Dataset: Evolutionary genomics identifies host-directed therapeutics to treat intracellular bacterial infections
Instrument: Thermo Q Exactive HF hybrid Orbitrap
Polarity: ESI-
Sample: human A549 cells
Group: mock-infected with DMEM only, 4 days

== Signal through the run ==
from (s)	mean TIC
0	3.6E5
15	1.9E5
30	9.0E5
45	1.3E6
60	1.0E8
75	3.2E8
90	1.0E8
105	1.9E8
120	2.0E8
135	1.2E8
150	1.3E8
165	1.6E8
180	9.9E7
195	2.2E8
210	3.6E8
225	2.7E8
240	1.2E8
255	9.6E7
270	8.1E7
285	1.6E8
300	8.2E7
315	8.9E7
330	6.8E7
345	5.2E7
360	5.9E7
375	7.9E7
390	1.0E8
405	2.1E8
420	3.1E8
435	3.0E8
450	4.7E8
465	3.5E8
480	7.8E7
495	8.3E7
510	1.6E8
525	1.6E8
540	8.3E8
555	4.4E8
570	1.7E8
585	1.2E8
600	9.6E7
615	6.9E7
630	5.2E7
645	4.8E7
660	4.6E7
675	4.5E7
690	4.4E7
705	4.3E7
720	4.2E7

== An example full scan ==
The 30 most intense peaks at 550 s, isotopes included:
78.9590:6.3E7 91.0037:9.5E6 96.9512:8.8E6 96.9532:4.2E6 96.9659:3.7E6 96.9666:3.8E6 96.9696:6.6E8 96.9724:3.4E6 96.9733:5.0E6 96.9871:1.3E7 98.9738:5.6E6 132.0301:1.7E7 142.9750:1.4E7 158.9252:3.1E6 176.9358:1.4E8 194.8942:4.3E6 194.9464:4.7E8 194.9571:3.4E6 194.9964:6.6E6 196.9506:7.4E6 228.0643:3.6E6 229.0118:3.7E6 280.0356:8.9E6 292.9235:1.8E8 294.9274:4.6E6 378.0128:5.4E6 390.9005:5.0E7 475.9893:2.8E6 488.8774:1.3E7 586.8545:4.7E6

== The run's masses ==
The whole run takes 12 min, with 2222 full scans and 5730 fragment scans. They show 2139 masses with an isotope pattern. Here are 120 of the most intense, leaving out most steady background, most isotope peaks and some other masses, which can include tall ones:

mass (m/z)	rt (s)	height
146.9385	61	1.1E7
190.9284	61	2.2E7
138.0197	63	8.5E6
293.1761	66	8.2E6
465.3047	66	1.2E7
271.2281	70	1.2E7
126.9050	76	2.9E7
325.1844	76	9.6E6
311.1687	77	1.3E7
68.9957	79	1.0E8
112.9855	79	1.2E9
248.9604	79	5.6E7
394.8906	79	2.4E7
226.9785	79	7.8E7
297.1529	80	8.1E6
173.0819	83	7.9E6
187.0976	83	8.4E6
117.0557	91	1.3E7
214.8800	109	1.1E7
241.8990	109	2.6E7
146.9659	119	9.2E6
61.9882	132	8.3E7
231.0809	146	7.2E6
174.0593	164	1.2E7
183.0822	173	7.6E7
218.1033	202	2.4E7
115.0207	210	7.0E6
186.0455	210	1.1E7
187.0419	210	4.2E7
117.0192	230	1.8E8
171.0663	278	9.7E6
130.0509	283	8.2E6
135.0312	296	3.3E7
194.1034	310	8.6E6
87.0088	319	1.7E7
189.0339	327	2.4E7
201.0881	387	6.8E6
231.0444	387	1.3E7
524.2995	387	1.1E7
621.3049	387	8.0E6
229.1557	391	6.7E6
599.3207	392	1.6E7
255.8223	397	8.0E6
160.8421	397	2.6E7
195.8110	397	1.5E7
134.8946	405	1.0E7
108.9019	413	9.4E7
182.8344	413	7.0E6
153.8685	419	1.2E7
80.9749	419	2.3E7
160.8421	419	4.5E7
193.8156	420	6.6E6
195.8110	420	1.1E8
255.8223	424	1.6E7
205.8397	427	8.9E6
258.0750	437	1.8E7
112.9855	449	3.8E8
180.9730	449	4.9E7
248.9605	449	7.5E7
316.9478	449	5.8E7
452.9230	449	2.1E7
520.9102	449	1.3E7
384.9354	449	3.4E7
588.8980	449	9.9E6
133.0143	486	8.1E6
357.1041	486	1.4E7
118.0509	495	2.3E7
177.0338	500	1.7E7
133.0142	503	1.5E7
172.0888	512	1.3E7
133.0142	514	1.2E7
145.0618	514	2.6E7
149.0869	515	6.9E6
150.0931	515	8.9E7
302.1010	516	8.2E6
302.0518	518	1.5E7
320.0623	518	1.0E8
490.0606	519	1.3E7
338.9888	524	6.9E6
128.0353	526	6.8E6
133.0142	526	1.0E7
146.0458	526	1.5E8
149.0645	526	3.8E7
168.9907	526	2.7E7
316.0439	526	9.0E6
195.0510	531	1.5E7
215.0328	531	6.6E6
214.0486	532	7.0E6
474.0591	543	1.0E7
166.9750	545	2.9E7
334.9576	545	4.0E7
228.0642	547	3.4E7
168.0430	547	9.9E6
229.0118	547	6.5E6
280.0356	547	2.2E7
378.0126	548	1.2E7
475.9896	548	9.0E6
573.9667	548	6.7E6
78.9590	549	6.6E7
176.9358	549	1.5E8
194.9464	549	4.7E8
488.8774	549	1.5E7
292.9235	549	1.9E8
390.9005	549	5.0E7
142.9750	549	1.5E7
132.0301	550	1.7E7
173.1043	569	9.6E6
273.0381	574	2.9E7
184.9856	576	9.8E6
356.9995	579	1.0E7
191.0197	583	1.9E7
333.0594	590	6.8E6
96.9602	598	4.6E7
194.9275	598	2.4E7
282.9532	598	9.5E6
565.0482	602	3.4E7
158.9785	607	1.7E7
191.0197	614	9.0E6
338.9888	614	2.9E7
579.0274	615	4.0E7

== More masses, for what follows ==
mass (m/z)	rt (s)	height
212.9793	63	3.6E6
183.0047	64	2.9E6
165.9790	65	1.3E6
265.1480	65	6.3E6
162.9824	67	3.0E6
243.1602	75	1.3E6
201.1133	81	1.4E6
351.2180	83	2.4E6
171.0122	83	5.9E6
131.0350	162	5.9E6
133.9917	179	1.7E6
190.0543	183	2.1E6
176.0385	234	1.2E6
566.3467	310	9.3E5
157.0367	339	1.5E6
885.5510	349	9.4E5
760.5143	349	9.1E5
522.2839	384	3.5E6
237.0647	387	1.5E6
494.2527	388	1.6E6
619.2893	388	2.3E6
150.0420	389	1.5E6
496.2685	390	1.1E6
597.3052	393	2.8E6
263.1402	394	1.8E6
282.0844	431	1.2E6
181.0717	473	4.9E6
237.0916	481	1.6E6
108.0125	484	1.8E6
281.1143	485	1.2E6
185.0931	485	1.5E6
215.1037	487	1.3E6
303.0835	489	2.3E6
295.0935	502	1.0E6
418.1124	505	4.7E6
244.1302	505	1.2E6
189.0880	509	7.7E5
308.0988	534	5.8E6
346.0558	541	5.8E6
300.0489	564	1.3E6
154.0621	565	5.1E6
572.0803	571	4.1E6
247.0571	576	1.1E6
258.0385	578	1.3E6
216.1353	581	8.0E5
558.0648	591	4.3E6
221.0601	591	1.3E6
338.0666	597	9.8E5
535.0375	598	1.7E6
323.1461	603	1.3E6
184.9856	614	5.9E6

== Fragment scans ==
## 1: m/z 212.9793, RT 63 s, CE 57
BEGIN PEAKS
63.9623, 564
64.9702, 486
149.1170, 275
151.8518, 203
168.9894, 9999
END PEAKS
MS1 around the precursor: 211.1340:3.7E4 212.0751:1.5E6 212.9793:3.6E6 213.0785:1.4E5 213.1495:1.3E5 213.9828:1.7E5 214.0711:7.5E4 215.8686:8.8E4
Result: Best structure, with high confidence: PFBA, O=C(O)C(F)(F)C(F)(F)C(F)(F)F (C4HF7O2, [M-H]-). Likely class: Alkyl halides.
Peak assignments:
168.9894 C3F7- (loss of CO2)
Possible structures for C4HF7O2 [M-H]- (probability):
PFBA, O=C(O)C(F)(F)C(F)(F)C(F)(F)F, p=94%
something else, p=6%

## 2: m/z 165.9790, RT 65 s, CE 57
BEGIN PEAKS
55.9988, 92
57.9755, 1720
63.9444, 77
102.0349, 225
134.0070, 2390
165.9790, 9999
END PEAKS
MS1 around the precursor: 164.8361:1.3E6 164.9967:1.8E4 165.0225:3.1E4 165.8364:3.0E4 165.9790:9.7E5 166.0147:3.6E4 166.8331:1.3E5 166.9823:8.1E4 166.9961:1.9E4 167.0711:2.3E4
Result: Best structure, with high confidence: 2-Mercaptobenzothiazole, Sc1nc2ccccc2s1 (C7H5NS2, [M-H]-).
Peak assignments:
57.9755 CNS-
102.0349 C7H4N- (loss of S2)
134.0070 C7H4NS- (loss of S)
165.9790 C7H4NS2- (precursor)
Possible structures for C7H5NS2 [M-H]- (probability):
2-Mercaptobenzothiazole, Sc1nc2ccccc2s1, p=92%
something else, p=8%

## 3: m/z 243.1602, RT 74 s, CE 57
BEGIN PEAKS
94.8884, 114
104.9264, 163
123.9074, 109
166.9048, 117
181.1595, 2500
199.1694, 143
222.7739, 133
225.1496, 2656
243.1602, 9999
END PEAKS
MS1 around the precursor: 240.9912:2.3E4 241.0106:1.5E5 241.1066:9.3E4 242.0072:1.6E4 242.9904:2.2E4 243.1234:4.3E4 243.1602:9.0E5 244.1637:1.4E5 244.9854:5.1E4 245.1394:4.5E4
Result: Likely Brassylic acid, O=C(O)CCCCCCCCCCCC(=O)O or a close isomer (C13H24O4, [M-H]-).
Peak assignments:
181.1595 C12H21O- (loss of CH2O3)
199.1694 C12H23O2- (loss of CO2)
225.1496 C13H21O3- (loss of H2O)
243.1602 C13H23O4- (precursor)

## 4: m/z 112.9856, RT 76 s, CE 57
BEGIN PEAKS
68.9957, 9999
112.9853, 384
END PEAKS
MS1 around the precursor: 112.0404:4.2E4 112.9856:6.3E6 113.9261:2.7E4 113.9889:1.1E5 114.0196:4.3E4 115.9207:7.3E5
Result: Tentatively Trifluoroacetic acid, O=C(O)C(F)(F)F (C2HF3O2, [M-H]-).
Peak assignments:
68.9957 CF3- (loss of CO2)
112.9853 C2F3O2- (precursor)
Possible structures for C2HF3O2 [M-H]- (probability):
Trifluoroacetic acid, O=C(O)C(F)(F)F, p=56%
2,2-difluoro-2-hydroxyacetyl fluoride, O=C(F)C(O)(F)F, p=9%
difluoromethyl carbonofluoridate, O=C(F)OC(F)F, p=4%
something else, p=31%

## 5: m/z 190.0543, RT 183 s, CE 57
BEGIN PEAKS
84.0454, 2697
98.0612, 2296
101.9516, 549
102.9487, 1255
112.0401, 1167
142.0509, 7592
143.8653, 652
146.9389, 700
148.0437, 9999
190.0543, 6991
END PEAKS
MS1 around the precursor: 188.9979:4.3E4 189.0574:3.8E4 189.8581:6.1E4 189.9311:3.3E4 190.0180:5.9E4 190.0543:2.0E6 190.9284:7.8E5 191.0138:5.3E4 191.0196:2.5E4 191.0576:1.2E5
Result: Neutral formula C7H13NO3S ([M-H]-); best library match N-acetyl-dl-methionine, SMILES CSCCC(NC(C)=O)C(=O)O.
Peak assignments:
84.0454 C4H6NO-
98.0612 C5H8NO- (loss of C2H4O2S)
112.0401 C5H6NO2- (loss of C2H6OS)
142.0509 C6H8NO3- (loss of CH4S)
148.0437 C5H10NO2S- (loss of C2H2O)
190.0543 C7H12NO3S- (precursor)

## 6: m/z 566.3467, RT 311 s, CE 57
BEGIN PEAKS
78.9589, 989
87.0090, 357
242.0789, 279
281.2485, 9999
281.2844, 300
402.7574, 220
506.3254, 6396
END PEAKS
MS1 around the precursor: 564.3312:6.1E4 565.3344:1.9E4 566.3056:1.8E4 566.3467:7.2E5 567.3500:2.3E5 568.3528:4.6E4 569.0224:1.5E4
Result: Lipid: LPC 18:1 (C26H52NO7P, [M+HCOO]-). Double-bond position and branching are not determined.
Peak assignments:
78.9589 O3P-
281.2485 C18H33O2-
506.3254 C25H49NO7P- (loss of C2H4O2)

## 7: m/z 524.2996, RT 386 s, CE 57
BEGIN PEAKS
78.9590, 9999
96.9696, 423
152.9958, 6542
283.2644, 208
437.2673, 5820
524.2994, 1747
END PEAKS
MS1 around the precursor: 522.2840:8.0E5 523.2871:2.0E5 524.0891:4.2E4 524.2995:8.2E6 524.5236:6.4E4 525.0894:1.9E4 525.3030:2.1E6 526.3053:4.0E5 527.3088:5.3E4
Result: Lipid LPS 18:0 (C24H48NO9P, [M-H]-), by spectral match.
Peak assignments:
78.9590 O3P-
152.9958 C3H6O5P-
283.2644 C18H35O2-
437.2673 C21H42O7P- (loss of C3H5NO2)
524.2994 C24H47NO9P- (precursor)

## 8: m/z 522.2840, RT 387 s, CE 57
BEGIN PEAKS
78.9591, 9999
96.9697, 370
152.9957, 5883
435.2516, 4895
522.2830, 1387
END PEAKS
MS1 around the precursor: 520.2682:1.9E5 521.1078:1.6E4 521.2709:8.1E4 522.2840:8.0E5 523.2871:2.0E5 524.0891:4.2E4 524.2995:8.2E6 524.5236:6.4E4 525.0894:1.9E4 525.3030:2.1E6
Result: C24H46NO9P, [M-H]-: LPS 18:1 or an isomer (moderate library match). The chain is known only by its carbons and double bonds.
Peak assignments:
78.9591 O3P-
96.9697 H2O4P-
152.9957 C3H6O5P-
435.2516 C21H40O7P- (loss of C3H5NO2)
522.2830 C24H45NO9P- (precursor)

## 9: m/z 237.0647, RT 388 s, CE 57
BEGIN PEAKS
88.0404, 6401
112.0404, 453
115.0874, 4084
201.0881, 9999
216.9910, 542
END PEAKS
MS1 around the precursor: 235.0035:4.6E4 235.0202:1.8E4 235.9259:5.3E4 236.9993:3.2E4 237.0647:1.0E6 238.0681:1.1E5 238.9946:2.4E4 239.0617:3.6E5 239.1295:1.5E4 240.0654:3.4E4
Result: Likely 2-[[(2S)-2-acetamidopropanoyl]amino]propanoic acid, CC(=O)NC(C)C(=O)NC(C)C(=O)O or a close isomer (C8H14N2O4, [M+Cl]-).
Peak assignments:
88.0404 C3H6NO2-
112.0404 C5H6NO2-
115.0874 C5H11N2O-
201.0881 C8H13N2O4- (loss of HCl)

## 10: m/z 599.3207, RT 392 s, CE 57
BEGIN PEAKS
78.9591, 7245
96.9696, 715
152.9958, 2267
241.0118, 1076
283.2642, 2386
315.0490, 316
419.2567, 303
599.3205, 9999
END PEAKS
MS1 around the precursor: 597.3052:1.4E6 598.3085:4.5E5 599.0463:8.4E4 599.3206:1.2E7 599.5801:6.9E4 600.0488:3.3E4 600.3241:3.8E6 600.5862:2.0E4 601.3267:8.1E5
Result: [M-H]- of LPI 18:0, C27H53O12P (rule-based lipid annotation).
Peak assignments:
78.9591 O3P-
96.9696 H2O4P-
152.9958 C3H6O5P-
241.0118 C6H10O8P-
283.2642 C18H35O2-
315.0490 C9H16O10P-
419.2567 C21H40O6P-
599.3205 C27H52O12P- (precursor)

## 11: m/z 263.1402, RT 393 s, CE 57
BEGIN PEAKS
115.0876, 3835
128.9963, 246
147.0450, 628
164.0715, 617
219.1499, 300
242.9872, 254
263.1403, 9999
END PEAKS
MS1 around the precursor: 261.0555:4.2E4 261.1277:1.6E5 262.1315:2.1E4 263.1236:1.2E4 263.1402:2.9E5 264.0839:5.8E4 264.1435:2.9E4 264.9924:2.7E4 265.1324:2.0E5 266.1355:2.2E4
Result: Valylphenylalanine, CC(C)C(N)C(=O)NC(Cc1ccccc1)C(=O)O or a close isomer (C14H20N2O3, [M-H]-).
Peak assignments:
115.0876 C5H11N2O-
147.0450 C9H7O2-
164.0715 C9H10NO2- (loss of C5H9NO)
219.1499 C13H19N2O- (loss of CO2)
263.1403 C14H19N2O3- (precursor)

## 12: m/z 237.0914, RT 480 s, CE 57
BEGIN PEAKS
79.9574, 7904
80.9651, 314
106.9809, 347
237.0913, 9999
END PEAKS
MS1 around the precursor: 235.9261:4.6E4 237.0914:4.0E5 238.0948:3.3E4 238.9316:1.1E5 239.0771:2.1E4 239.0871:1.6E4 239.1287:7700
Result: Best structure, with high confidence: 4-(2-Hydroxyethyl)-1-piperazineethanesulfonic acid, O=S(=O)(O)CCN1CCN(CCO)CC1 (C8H18N2O4S, [M-H]-).
Peak assignments:
106.9809 C2H3O3S-
237.0913 C8H17N2O4S- (precursor)
Possible structures for C8H18N2O4S [M-H]- (probability):
4-(2-Hydroxyethyl)-1-piperazineethanesulfonic acid, O=S(=O)(O)CCN1CCN(CCO)CC1, p=94%
something else, p=6%

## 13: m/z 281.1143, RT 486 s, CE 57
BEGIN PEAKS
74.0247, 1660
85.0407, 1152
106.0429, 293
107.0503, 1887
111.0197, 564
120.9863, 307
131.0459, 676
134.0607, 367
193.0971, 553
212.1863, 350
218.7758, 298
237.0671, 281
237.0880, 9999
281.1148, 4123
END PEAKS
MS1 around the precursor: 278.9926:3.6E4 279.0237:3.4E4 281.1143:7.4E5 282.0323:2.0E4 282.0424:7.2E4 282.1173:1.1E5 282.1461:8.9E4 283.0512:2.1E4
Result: Likely tyrosylthreonine, CC(O)C(NC(=O)C(N)Cc1ccc(O)cc1)C(=O)O or a close isomer (C13H18N2O5, [M-H]-). Likely class: Carboxylic acids and derivatives.
Peak assignments:
74.0247 C2H4NO2-
85.0407 C3H5N2O-
107.0503 C7H7O-
111.0197 C4H3N2O2-
131.0459 C4H7N2O3-
237.0880 C11H13N2O4- (loss of C2H4O)
281.1148 C13H17N2O5- (precursor)

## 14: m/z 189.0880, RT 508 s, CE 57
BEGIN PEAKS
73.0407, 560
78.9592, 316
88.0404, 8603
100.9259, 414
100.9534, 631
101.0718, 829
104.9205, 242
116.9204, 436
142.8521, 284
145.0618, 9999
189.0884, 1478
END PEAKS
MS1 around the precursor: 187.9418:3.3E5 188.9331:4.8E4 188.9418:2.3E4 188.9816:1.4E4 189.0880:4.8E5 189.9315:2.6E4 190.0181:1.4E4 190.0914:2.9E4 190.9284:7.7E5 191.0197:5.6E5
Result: [M-H]- of C7H14N2O4; a weak lead is H-thr-ala-oh, CC(NC(=O)C(N)C(C)O)C(=O)O or something close to it.
Peak assignments:
73.0407 C2H5N2O-
88.0404 C3H6NO2-
101.0718 C4H9N2O- (loss of C3H4O3)
145.0618 C5H9N2O3- (loss of C2H4O)
189.0884 C7H13N2O4- (precursor)

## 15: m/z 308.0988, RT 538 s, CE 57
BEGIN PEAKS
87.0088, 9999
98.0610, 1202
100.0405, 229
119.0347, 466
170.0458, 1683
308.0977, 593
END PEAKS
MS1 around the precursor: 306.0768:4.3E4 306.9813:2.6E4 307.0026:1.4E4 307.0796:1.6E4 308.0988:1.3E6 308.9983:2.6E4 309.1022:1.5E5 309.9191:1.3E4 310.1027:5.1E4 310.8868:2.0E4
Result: Neutral formula C11H19NO9 ([M-H]-); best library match N-acetylneuraminate, SMILES OC(CO)C(O)C1OC(O)(C(=O)O)CC(O)C1NC(C)=O. The isomer Aceneuramic acid (CC(=O)NC(C(O)CC(=O)C(=O)O)C(O)C(O)C(O)CO) fits about as well.
Peak assignments:
87.0088 C3H3O3-
98.0610 C5H8NO-
100.0405 C4H6NO2-
119.0347 C4H7O4-
170.0458 C7H8NO4-
308.0977 C11H18NO9- (precursor)

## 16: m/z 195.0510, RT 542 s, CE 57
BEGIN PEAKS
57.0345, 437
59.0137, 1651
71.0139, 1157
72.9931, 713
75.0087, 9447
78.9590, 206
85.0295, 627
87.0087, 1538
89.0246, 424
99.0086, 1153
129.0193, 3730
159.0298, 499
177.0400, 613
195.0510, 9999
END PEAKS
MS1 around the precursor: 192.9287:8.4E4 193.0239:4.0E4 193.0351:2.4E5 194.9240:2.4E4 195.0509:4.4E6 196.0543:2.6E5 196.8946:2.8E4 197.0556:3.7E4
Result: [M-H]- of C6H12O7. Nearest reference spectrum Gluconic acid, O=C(O)C(O)C(O)C(O)C(O)CO; the fit is partial, so an isomer is as likely.
Peak assignments:
57.0345 C3H5O-
59.0137 C2H3O2-
71.0139 C3H3O2-
72.9931 C2HO3-
75.0087 C2H3O3-
85.0295 C4H5O2-
87.0087 C3H3O3-
89.0246 C3H5O3-
99.0086 C4H3O3-
129.0193 C5H5O4-
159.0298 C6H7O5- (loss of 2 H2O)
177.0400 C6H9O6- (loss of H2O)
195.0510 C6H11O7- (precursor)

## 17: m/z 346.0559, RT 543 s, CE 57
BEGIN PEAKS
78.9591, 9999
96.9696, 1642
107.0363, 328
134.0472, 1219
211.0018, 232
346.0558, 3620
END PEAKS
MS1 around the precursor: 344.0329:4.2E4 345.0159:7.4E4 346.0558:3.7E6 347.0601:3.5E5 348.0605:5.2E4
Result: C10H14N5O7P, seen as [M-H]-. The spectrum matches adenosine 5'-monophosphate, Nc1ncnc2c1ncn2C1OC(COP(=O)(O)O)C(O)C1O (MSI level 2). The isomer 3'-AMP (Nc1ncnc2c1ncn2C1OC(CO)C(OP(=O)(O)O)C1O) fits about as well.
Peak assignments:
78.9591 O3P-
96.9696 H2O4P-
107.0363 C4H3N4-
134.0472 C5H4N5-
346.0558 C10H13N5O7P- (precursor)

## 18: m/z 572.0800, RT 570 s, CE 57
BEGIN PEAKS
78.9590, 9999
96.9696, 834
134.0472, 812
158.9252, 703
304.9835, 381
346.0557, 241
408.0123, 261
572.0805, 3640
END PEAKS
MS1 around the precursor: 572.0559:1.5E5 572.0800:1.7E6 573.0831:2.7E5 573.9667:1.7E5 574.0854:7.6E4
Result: [M-H]- of C16H25N5O14P2; a weak lead is CC1OC(OP(=O)(O)OP(=O)(O)OCC2OC(n3cnc4c(N)ncnc43)C(O)C2O)C(O)C(O)C1O or something close to it.
Peak assignments:
78.9590 O3P-
96.9696 H2O4P-
134.0472 C5H4N5-
572.0805 C16H24N5O14P2- (precursor)
Possible structures for C16H25N5O14P2 [M-H]- (probability):
CC1OC(OP(=O)(O)OP(=O)(O)OCC2OC(n3cnc4c(N)ncnc43)C(O)C2O)C(O)C(O)C1O, p=28%
COC1OC(COP(=O)(O)OP(=O)(O)OCC2OC(n3cnc4c(N)ncnc43)C(O)C2O)C(O)C1O, p=8%
something else, p=64%

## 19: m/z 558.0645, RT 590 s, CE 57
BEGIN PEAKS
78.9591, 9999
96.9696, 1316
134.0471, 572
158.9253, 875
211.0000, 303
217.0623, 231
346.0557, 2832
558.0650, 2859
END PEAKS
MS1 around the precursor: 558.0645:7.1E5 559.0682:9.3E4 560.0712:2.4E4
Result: Adenosine 5'-diphosphoribose, C15H23N5O14P2, [M-H]-, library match (level 2). SMILES Nc1ncnc2c1ncn2C1OC(COP(=O)(O)OP(=O)(O)OCC2OC(O)C(O)C2O)C(O)C1O Ambiguous: Nc1ncnc2c1ncn2C1OC(COP(=O)(O)OP(=O)(O)OCC(O)C(O)C(O)C=O)C(O)C1O fits too.
Peak assignments:
78.9591 O3P-
96.9696 H2O4P-
134.0471 C5H4N5-
346.0557 C10H13N5O7P-
558.0650 C15H22N5O14P2- (precursor)

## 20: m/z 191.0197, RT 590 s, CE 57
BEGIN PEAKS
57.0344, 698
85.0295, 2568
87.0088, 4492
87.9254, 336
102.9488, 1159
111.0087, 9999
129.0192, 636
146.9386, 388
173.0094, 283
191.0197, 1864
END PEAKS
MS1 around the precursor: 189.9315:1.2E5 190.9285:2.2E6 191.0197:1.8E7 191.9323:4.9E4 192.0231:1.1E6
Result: Level 2: Citric acid | C6H8O7 | [M-H]- | O=C(O)CC(O)(CC(=O)O)C(=O)O No standard was run, so an isomer is possible.
Peak assignments:
57.0344 C3H5O-
85.0295 C4H5O2-
87.0088 C3H3O3-
111.0087 C5H3O3- (loss of CH4O4)
129.0192 C5H5O4- (loss of CH2O3)
173.0094 C6H5O6- (loss of H2O)
191.0197 C6H7O7- (precursor)

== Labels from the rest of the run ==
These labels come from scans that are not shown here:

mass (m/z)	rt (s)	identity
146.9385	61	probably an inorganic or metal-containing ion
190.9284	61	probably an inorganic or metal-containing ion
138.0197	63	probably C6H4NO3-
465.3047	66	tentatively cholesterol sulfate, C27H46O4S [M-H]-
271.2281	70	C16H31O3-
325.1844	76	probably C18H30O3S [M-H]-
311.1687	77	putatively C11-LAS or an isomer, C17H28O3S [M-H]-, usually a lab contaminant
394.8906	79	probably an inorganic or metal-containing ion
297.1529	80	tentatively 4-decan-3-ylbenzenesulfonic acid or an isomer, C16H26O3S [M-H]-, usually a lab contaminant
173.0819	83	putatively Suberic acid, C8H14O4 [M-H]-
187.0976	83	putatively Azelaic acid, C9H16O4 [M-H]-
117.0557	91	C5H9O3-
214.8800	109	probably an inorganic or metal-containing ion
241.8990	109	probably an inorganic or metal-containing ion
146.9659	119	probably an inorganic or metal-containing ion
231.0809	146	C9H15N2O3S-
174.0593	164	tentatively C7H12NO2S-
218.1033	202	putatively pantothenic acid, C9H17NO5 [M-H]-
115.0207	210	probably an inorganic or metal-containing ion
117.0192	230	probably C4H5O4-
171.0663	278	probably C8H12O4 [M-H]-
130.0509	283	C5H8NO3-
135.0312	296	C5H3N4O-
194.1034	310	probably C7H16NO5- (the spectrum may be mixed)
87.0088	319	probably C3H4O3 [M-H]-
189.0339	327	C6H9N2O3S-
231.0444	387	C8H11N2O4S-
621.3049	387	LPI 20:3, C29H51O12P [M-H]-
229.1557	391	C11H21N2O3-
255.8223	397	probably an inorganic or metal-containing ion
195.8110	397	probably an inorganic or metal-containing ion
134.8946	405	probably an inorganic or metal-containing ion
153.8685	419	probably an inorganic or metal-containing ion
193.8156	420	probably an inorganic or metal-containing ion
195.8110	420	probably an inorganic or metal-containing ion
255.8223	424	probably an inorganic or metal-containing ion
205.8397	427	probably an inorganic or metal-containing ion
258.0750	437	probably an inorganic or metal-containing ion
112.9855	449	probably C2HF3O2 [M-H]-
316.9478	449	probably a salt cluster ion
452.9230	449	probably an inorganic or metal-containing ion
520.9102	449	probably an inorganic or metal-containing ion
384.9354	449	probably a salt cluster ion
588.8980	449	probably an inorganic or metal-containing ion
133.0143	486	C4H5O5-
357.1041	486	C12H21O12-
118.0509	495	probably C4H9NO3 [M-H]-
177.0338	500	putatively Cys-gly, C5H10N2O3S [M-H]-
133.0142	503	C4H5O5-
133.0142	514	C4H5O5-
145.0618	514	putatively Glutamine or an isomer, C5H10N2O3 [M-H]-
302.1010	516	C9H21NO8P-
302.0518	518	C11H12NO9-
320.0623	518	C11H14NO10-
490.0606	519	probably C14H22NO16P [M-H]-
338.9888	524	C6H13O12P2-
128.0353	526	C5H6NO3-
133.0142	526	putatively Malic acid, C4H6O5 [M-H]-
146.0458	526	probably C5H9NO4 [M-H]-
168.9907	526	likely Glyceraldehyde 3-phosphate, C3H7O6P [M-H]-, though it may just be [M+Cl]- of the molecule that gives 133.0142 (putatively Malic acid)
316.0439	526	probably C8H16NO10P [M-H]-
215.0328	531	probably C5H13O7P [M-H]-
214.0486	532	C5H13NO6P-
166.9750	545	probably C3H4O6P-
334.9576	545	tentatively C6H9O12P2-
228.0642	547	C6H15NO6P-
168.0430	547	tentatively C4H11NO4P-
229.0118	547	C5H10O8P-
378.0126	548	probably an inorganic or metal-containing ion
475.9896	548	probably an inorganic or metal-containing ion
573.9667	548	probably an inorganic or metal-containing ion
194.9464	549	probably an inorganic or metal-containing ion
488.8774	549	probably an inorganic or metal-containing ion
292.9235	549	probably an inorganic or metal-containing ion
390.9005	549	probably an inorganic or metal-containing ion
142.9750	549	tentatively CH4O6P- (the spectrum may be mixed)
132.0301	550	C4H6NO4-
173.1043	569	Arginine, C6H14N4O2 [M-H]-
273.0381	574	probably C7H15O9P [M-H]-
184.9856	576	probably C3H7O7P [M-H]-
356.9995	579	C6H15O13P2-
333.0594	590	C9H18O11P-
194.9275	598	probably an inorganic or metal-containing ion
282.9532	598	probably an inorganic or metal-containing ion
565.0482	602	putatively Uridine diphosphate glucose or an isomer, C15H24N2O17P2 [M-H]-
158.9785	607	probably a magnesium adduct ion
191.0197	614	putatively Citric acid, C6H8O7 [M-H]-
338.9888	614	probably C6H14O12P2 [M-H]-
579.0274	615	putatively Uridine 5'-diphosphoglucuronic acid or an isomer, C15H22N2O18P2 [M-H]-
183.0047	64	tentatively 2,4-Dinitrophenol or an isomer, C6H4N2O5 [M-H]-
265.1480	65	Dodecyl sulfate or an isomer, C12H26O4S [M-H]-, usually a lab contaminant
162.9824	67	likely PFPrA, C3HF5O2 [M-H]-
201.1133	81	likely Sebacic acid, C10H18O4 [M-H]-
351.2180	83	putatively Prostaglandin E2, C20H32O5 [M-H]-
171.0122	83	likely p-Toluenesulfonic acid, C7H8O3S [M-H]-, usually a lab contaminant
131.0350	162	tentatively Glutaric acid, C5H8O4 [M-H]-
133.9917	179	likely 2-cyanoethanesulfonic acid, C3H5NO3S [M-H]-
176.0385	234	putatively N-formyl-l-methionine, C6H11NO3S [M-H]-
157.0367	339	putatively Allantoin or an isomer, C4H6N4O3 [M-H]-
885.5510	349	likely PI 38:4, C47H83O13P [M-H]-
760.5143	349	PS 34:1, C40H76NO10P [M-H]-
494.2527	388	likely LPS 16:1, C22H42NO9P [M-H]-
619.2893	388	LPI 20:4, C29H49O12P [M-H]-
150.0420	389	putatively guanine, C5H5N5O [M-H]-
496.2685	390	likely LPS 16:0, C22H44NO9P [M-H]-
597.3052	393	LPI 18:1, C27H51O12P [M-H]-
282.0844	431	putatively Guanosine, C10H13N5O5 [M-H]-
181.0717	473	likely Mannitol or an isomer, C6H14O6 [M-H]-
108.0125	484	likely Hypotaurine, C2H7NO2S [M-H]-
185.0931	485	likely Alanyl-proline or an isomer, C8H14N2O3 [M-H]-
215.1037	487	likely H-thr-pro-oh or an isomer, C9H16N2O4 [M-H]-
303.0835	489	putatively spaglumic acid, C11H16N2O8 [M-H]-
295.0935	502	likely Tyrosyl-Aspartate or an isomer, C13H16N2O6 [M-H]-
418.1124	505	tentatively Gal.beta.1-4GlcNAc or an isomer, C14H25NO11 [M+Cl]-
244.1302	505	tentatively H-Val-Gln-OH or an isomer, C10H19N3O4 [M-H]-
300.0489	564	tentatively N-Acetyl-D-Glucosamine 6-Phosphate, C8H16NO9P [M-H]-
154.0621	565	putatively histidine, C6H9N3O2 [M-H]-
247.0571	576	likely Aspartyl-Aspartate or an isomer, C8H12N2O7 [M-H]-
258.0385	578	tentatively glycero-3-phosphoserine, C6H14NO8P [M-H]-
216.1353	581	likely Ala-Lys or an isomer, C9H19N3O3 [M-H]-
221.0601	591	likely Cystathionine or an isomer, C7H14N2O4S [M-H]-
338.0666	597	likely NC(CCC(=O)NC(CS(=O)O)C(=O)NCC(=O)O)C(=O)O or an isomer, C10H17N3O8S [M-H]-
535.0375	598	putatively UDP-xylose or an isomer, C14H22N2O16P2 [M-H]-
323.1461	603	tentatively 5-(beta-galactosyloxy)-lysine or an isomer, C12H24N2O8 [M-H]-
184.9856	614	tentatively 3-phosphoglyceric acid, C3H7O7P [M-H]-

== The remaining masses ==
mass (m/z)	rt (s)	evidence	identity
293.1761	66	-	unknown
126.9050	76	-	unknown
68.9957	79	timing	probably an in-source fragment of the molecule that gives 112.9855 (tentatively Trifluoroacetic acid), usually a lab contaminant
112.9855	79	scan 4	tentatively Trifluoroacetic acid, C2HF3O2 [M-H]-, usually a lab contaminant
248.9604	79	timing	probably [2M+Na-2H]- of the molecule that gives 112.9855 (tentatively Trifluoroacetic acid), usually a lab contaminant
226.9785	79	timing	probably [2M-H]- of the molecule that gives 112.9855 (tentatively Trifluoroacetic acid), usually a lab contaminant
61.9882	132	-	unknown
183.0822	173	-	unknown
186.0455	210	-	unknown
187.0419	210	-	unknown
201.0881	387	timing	probably [M-H]- of the molecule that gives 237.0647 (C8H14N2O4)
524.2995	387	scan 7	putatively LPS 18:0, C24H48NO9P [M-H]-
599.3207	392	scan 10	LPI 18:0, C27H53O12P [M-H]-
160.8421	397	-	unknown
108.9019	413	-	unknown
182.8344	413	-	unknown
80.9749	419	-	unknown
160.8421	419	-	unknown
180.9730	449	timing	probably [M-H+HCOONa]- of the molecule that gives 112.9855 (C2HF3O2)
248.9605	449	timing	probably [2M+Na-2H]- of the molecule that gives 112.9855 (C2HF3O2)
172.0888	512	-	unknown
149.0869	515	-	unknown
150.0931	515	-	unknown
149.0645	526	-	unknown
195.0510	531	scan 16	tentatively Gluconic acid or an isomer, C6H12O7 [M-H]-
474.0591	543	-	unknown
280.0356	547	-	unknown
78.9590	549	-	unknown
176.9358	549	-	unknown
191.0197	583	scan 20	putatively Citric acid, C6H8O7 [M-H]-
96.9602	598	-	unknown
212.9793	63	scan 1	PFBA, C4HF7O2 [M-H]-, usually a lab contaminant
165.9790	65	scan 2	2-Mercaptobenzothiazole, C7H5NS2 [M-H]-, usually a lab contaminant
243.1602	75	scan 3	likely Brassylic acid or an isomer, C13H24O4 [M-H]-, usually a lab contaminant
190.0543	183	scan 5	putatively N-acetyl-dl-methionine, C7H13NO3S [M-H]-
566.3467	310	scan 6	LPC 18:1, C26H52NO7P [M+HCOO]-
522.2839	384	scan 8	tentatively LPS 18:1 or an isomer, C24H46NO9P [M-H]-
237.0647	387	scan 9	likely 2-[[(2S)-2-acetamidopropanoyl]amino]propanoic acid or an isomer, C8H14N2O4 [M+Cl]-
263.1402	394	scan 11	Valylphenylalanine or an isomer, C14H20N2O3 [M-H]-
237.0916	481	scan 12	4-(2-Hydroxyethyl)-1-piperazineethanesulfonic acid, C8H18N2O4S [M-H]-, usually a lab contaminant
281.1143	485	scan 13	likely tyrosylthreonine or an isomer, C13H18N2O5 [M-H]-
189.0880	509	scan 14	tentatively H-thr-ala-oh or an isomer, C7H14N2O4 [M-H]-
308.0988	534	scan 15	putatively N-acetylneuraminate or an isomer, C11H19NO9 [M-H]-
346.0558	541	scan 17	putatively adenosine 5'-monophosphate or an isomer, C10H14N5O7P [M-H]-
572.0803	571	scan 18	tentatively CC1OC(OP(=O)(O)OP(=O)(O)OCC2OC(n3cnc4c(N)ncnc43)C(O)C2O)C(O)C(O)C1O or an isomer, C16H25N5O14P2 [M-H]-
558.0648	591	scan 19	putatively Adenosine 5'-diphosphoribose or an isomer, C15H23N5O14P2 [M-H]-

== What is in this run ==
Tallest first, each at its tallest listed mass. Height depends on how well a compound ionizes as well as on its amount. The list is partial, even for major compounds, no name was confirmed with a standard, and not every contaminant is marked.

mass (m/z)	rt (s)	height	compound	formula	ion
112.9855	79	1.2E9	tentatively Trifluoroacetic acid, usually a lab contaminant	C2HF3O2	[M-H]-
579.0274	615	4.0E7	putatively Uridine 5'-diphosphoglucuronic acid or an isomer	C15H22N2O18P2	[M-H]-
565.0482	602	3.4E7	putatively Uridine diphosphate glucose or an isomer	C15H24N2O17P2	[M-H]-
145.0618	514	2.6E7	putatively Glutamine or an isomer	C5H10N2O3	[M-H]-
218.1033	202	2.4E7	putatively pantothenic acid	C9H17NO5	[M-H]-
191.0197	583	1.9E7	putatively Citric acid	C6H8O7	[M-H]-
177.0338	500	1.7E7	putatively Cys-gly	C5H10N2O3S	[M-H]-
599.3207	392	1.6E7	LPI 18:0	C27H53O12P	[M-H]-
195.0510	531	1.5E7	tentatively Gluconic acid or an isomer	C6H12O7	[M-H]-
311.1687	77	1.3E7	putatively C11-LAS or an isomer, usually a lab contaminant	C17H28O3S	[M-H]-
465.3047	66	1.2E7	tentatively cholesterol sulfate	C27H46O4S	[M-H]-
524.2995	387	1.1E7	putatively LPS 18:0	C24H48NO9P	[M-H]-
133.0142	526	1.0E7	putatively Malic acid	C4H6O5	[M-H]-
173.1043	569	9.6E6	Arginine	C6H14N4O2	[M-H]-
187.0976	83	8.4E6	putatively Azelaic acid	C9H16O4	[M-H]-
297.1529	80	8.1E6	tentatively 4-decan-3-ylbenzenesulfonic acid or an isomer, usually a lab contaminant	C16H26O3S	[M-H]-
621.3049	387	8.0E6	LPI 20:3	C29H51O12P	[M-H]-
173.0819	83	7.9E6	putatively Suberic acid	C8H14O4	[M-H]-
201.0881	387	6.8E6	likely 2-[[(2S)-2-acetamidopropanoyl]amino]propanoic acid or an isomer	C8H14N2O4	probably [M-H]-
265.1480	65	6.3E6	Dodecyl sulfate or an isomer, usually a lab contaminant	C12H26O4S	[M-H]-
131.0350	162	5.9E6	tentatively Glutaric acid	C5H8O4	[M-H]-
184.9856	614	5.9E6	tentatively 3-phosphoglyceric acid	C3H7O7P	[M-H]-
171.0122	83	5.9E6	likely p-Toluenesulfonic acid, usually a lab contaminant	C7H8O3S	[M-H]-
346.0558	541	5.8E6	putatively adenosine 5'-monophosphate or an isomer	C10H14N5O7P	[M-H]-
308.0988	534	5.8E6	putatively N-acetylneuraminate or an isomer	C11H19NO9	[M-H]-
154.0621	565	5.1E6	putatively histidine	C6H9N3O2	[M-H]-
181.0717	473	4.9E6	likely Mannitol or an isomer	C6H14O6	[M-H]-
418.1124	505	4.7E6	tentatively Gal.beta.1-4GlcNAc or an isomer	C14H25NO11	[M+Cl]-
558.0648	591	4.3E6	putatively Adenosine 5'-diphosphoribose or an isomer	C15H23N5O14P2	[M-H]-
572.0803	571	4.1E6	tentatively CC1OC(OP(=O)(O)OP(=O)(O)OCC2OC(n3cnc4c(N)ncnc43)C(O)C2O)C(O)C(O)C1O or an isomer	C16H25N5O14P2	[M-H]-
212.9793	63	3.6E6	PFBA, usually a lab contaminant	C4HF7O2	[M-H]-
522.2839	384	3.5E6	tentatively LPS 18:1 or an isomer	C24H46NO9P	[M-H]-
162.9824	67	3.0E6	likely PFPrA	C3HF5O2	[M-H]-
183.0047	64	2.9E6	tentatively 2,4-Dinitrophenol or an isomer	C6H4N2O5	[M-H]-
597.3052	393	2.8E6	LPI 18:1	C27H51O12P	[M-H]-
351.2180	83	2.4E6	putatively Prostaglandin E2	C20H32O5	[M-H]-
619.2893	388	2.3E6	LPI 20:4	C29H49O12P	[M-H]-
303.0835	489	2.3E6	putatively spaglumic acid	C11H16N2O8	[M-H]-
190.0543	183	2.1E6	putatively N-acetyl-dl-methionine	C7H13NO3S	[M-H]-
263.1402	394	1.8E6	Valylphenylalanine or an isomer	C14H20N2O3	[M-H]-
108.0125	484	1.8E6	likely Hypotaurine	C2H7NO2S	[M-H]-
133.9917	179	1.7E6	likely 2-cyanoethanesulfonic acid	C3H5NO3S	[M-H]-
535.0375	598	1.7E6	putatively UDP-xylose or an isomer	C14H22N2O16P2	[M-H]-
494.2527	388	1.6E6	likely LPS 16:1	C22H42NO9P	[M-H]-
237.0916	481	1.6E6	4-(2-Hydroxyethyl)-1-piperazineethanesulfonic acid, usually a lab contaminant	C8H18N2O4S	[M-H]-
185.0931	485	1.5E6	likely Alanyl-proline or an isomer	C8H14N2O3	[M-H]-
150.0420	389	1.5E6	putatively guanine	C5H5N5O	[M-H]-
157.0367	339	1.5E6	putatively Allantoin or an isomer	C4H6N4O3	[M-H]-
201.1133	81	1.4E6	likely Sebacic acid	C10H18O4	[M-H]-
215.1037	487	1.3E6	likely H-thr-pro-oh or an isomer	C9H16N2O4	[M-H]-
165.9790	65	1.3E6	2-Mercaptobenzothiazole, usually a lab contaminant	C7H5NS2	[M-H]-
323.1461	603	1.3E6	tentatively 5-(beta-galactosyloxy)-lysine or an isomer	C12H24N2O8	[M-H]-
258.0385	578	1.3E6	tentatively glycero-3-phosphoserine	C6H14NO8P	[M-H]-
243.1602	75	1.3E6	likely Brassylic acid or an isomer, usually a lab contaminant	C13H24O4	[M-H]-
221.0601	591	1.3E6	likely Cystathionine or an isomer	C7H14N2O4S	[M-H]-
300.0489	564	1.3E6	tentatively N-Acetyl-D-Glucosamine 6-Phosphate	C8H16NO9P	[M-H]-
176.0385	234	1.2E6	putatively N-formyl-l-methionine	C6H11NO3S	[M-H]-
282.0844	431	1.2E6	putatively Guanosine	C10H13N5O5	[M-H]-
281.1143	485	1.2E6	likely tyrosylthreonine or an isomer	C13H18N2O5	[M-H]-
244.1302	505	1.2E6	tentatively H-Val-Gln-OH or an isomer	C10H19N3O4	[M-H]-
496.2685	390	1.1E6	likely LPS 16:0	C22H44NO9P	[M-H]-
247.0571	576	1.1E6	likely Aspartyl-Aspartate or an isomer	C8H12N2O7	[M-H]-
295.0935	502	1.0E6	likely Tyrosyl-Aspartate or an isomer	C13H16N2O6	[M-H]-
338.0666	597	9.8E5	likely NC(CCC(=O)NC(CS(=O)O)C(=O)NCC(=O)O)C(=O)O or an isomer	C10H17N3O8S	[M-H]-
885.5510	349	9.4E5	likely PI 38:4	C47H83O13P	[M-H]-
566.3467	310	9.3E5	LPC 18:1	C26H52NO7P	[M+HCOO]-
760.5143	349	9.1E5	PS 34:1	C40H76NO10P	[M-H]-
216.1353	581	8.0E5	likely Ala-Lys or an isomer	C9H19N3O3	[M-H]-
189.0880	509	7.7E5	tentatively H-thr-ala-oh or an isomer	C7H14N2O4	[M-H]-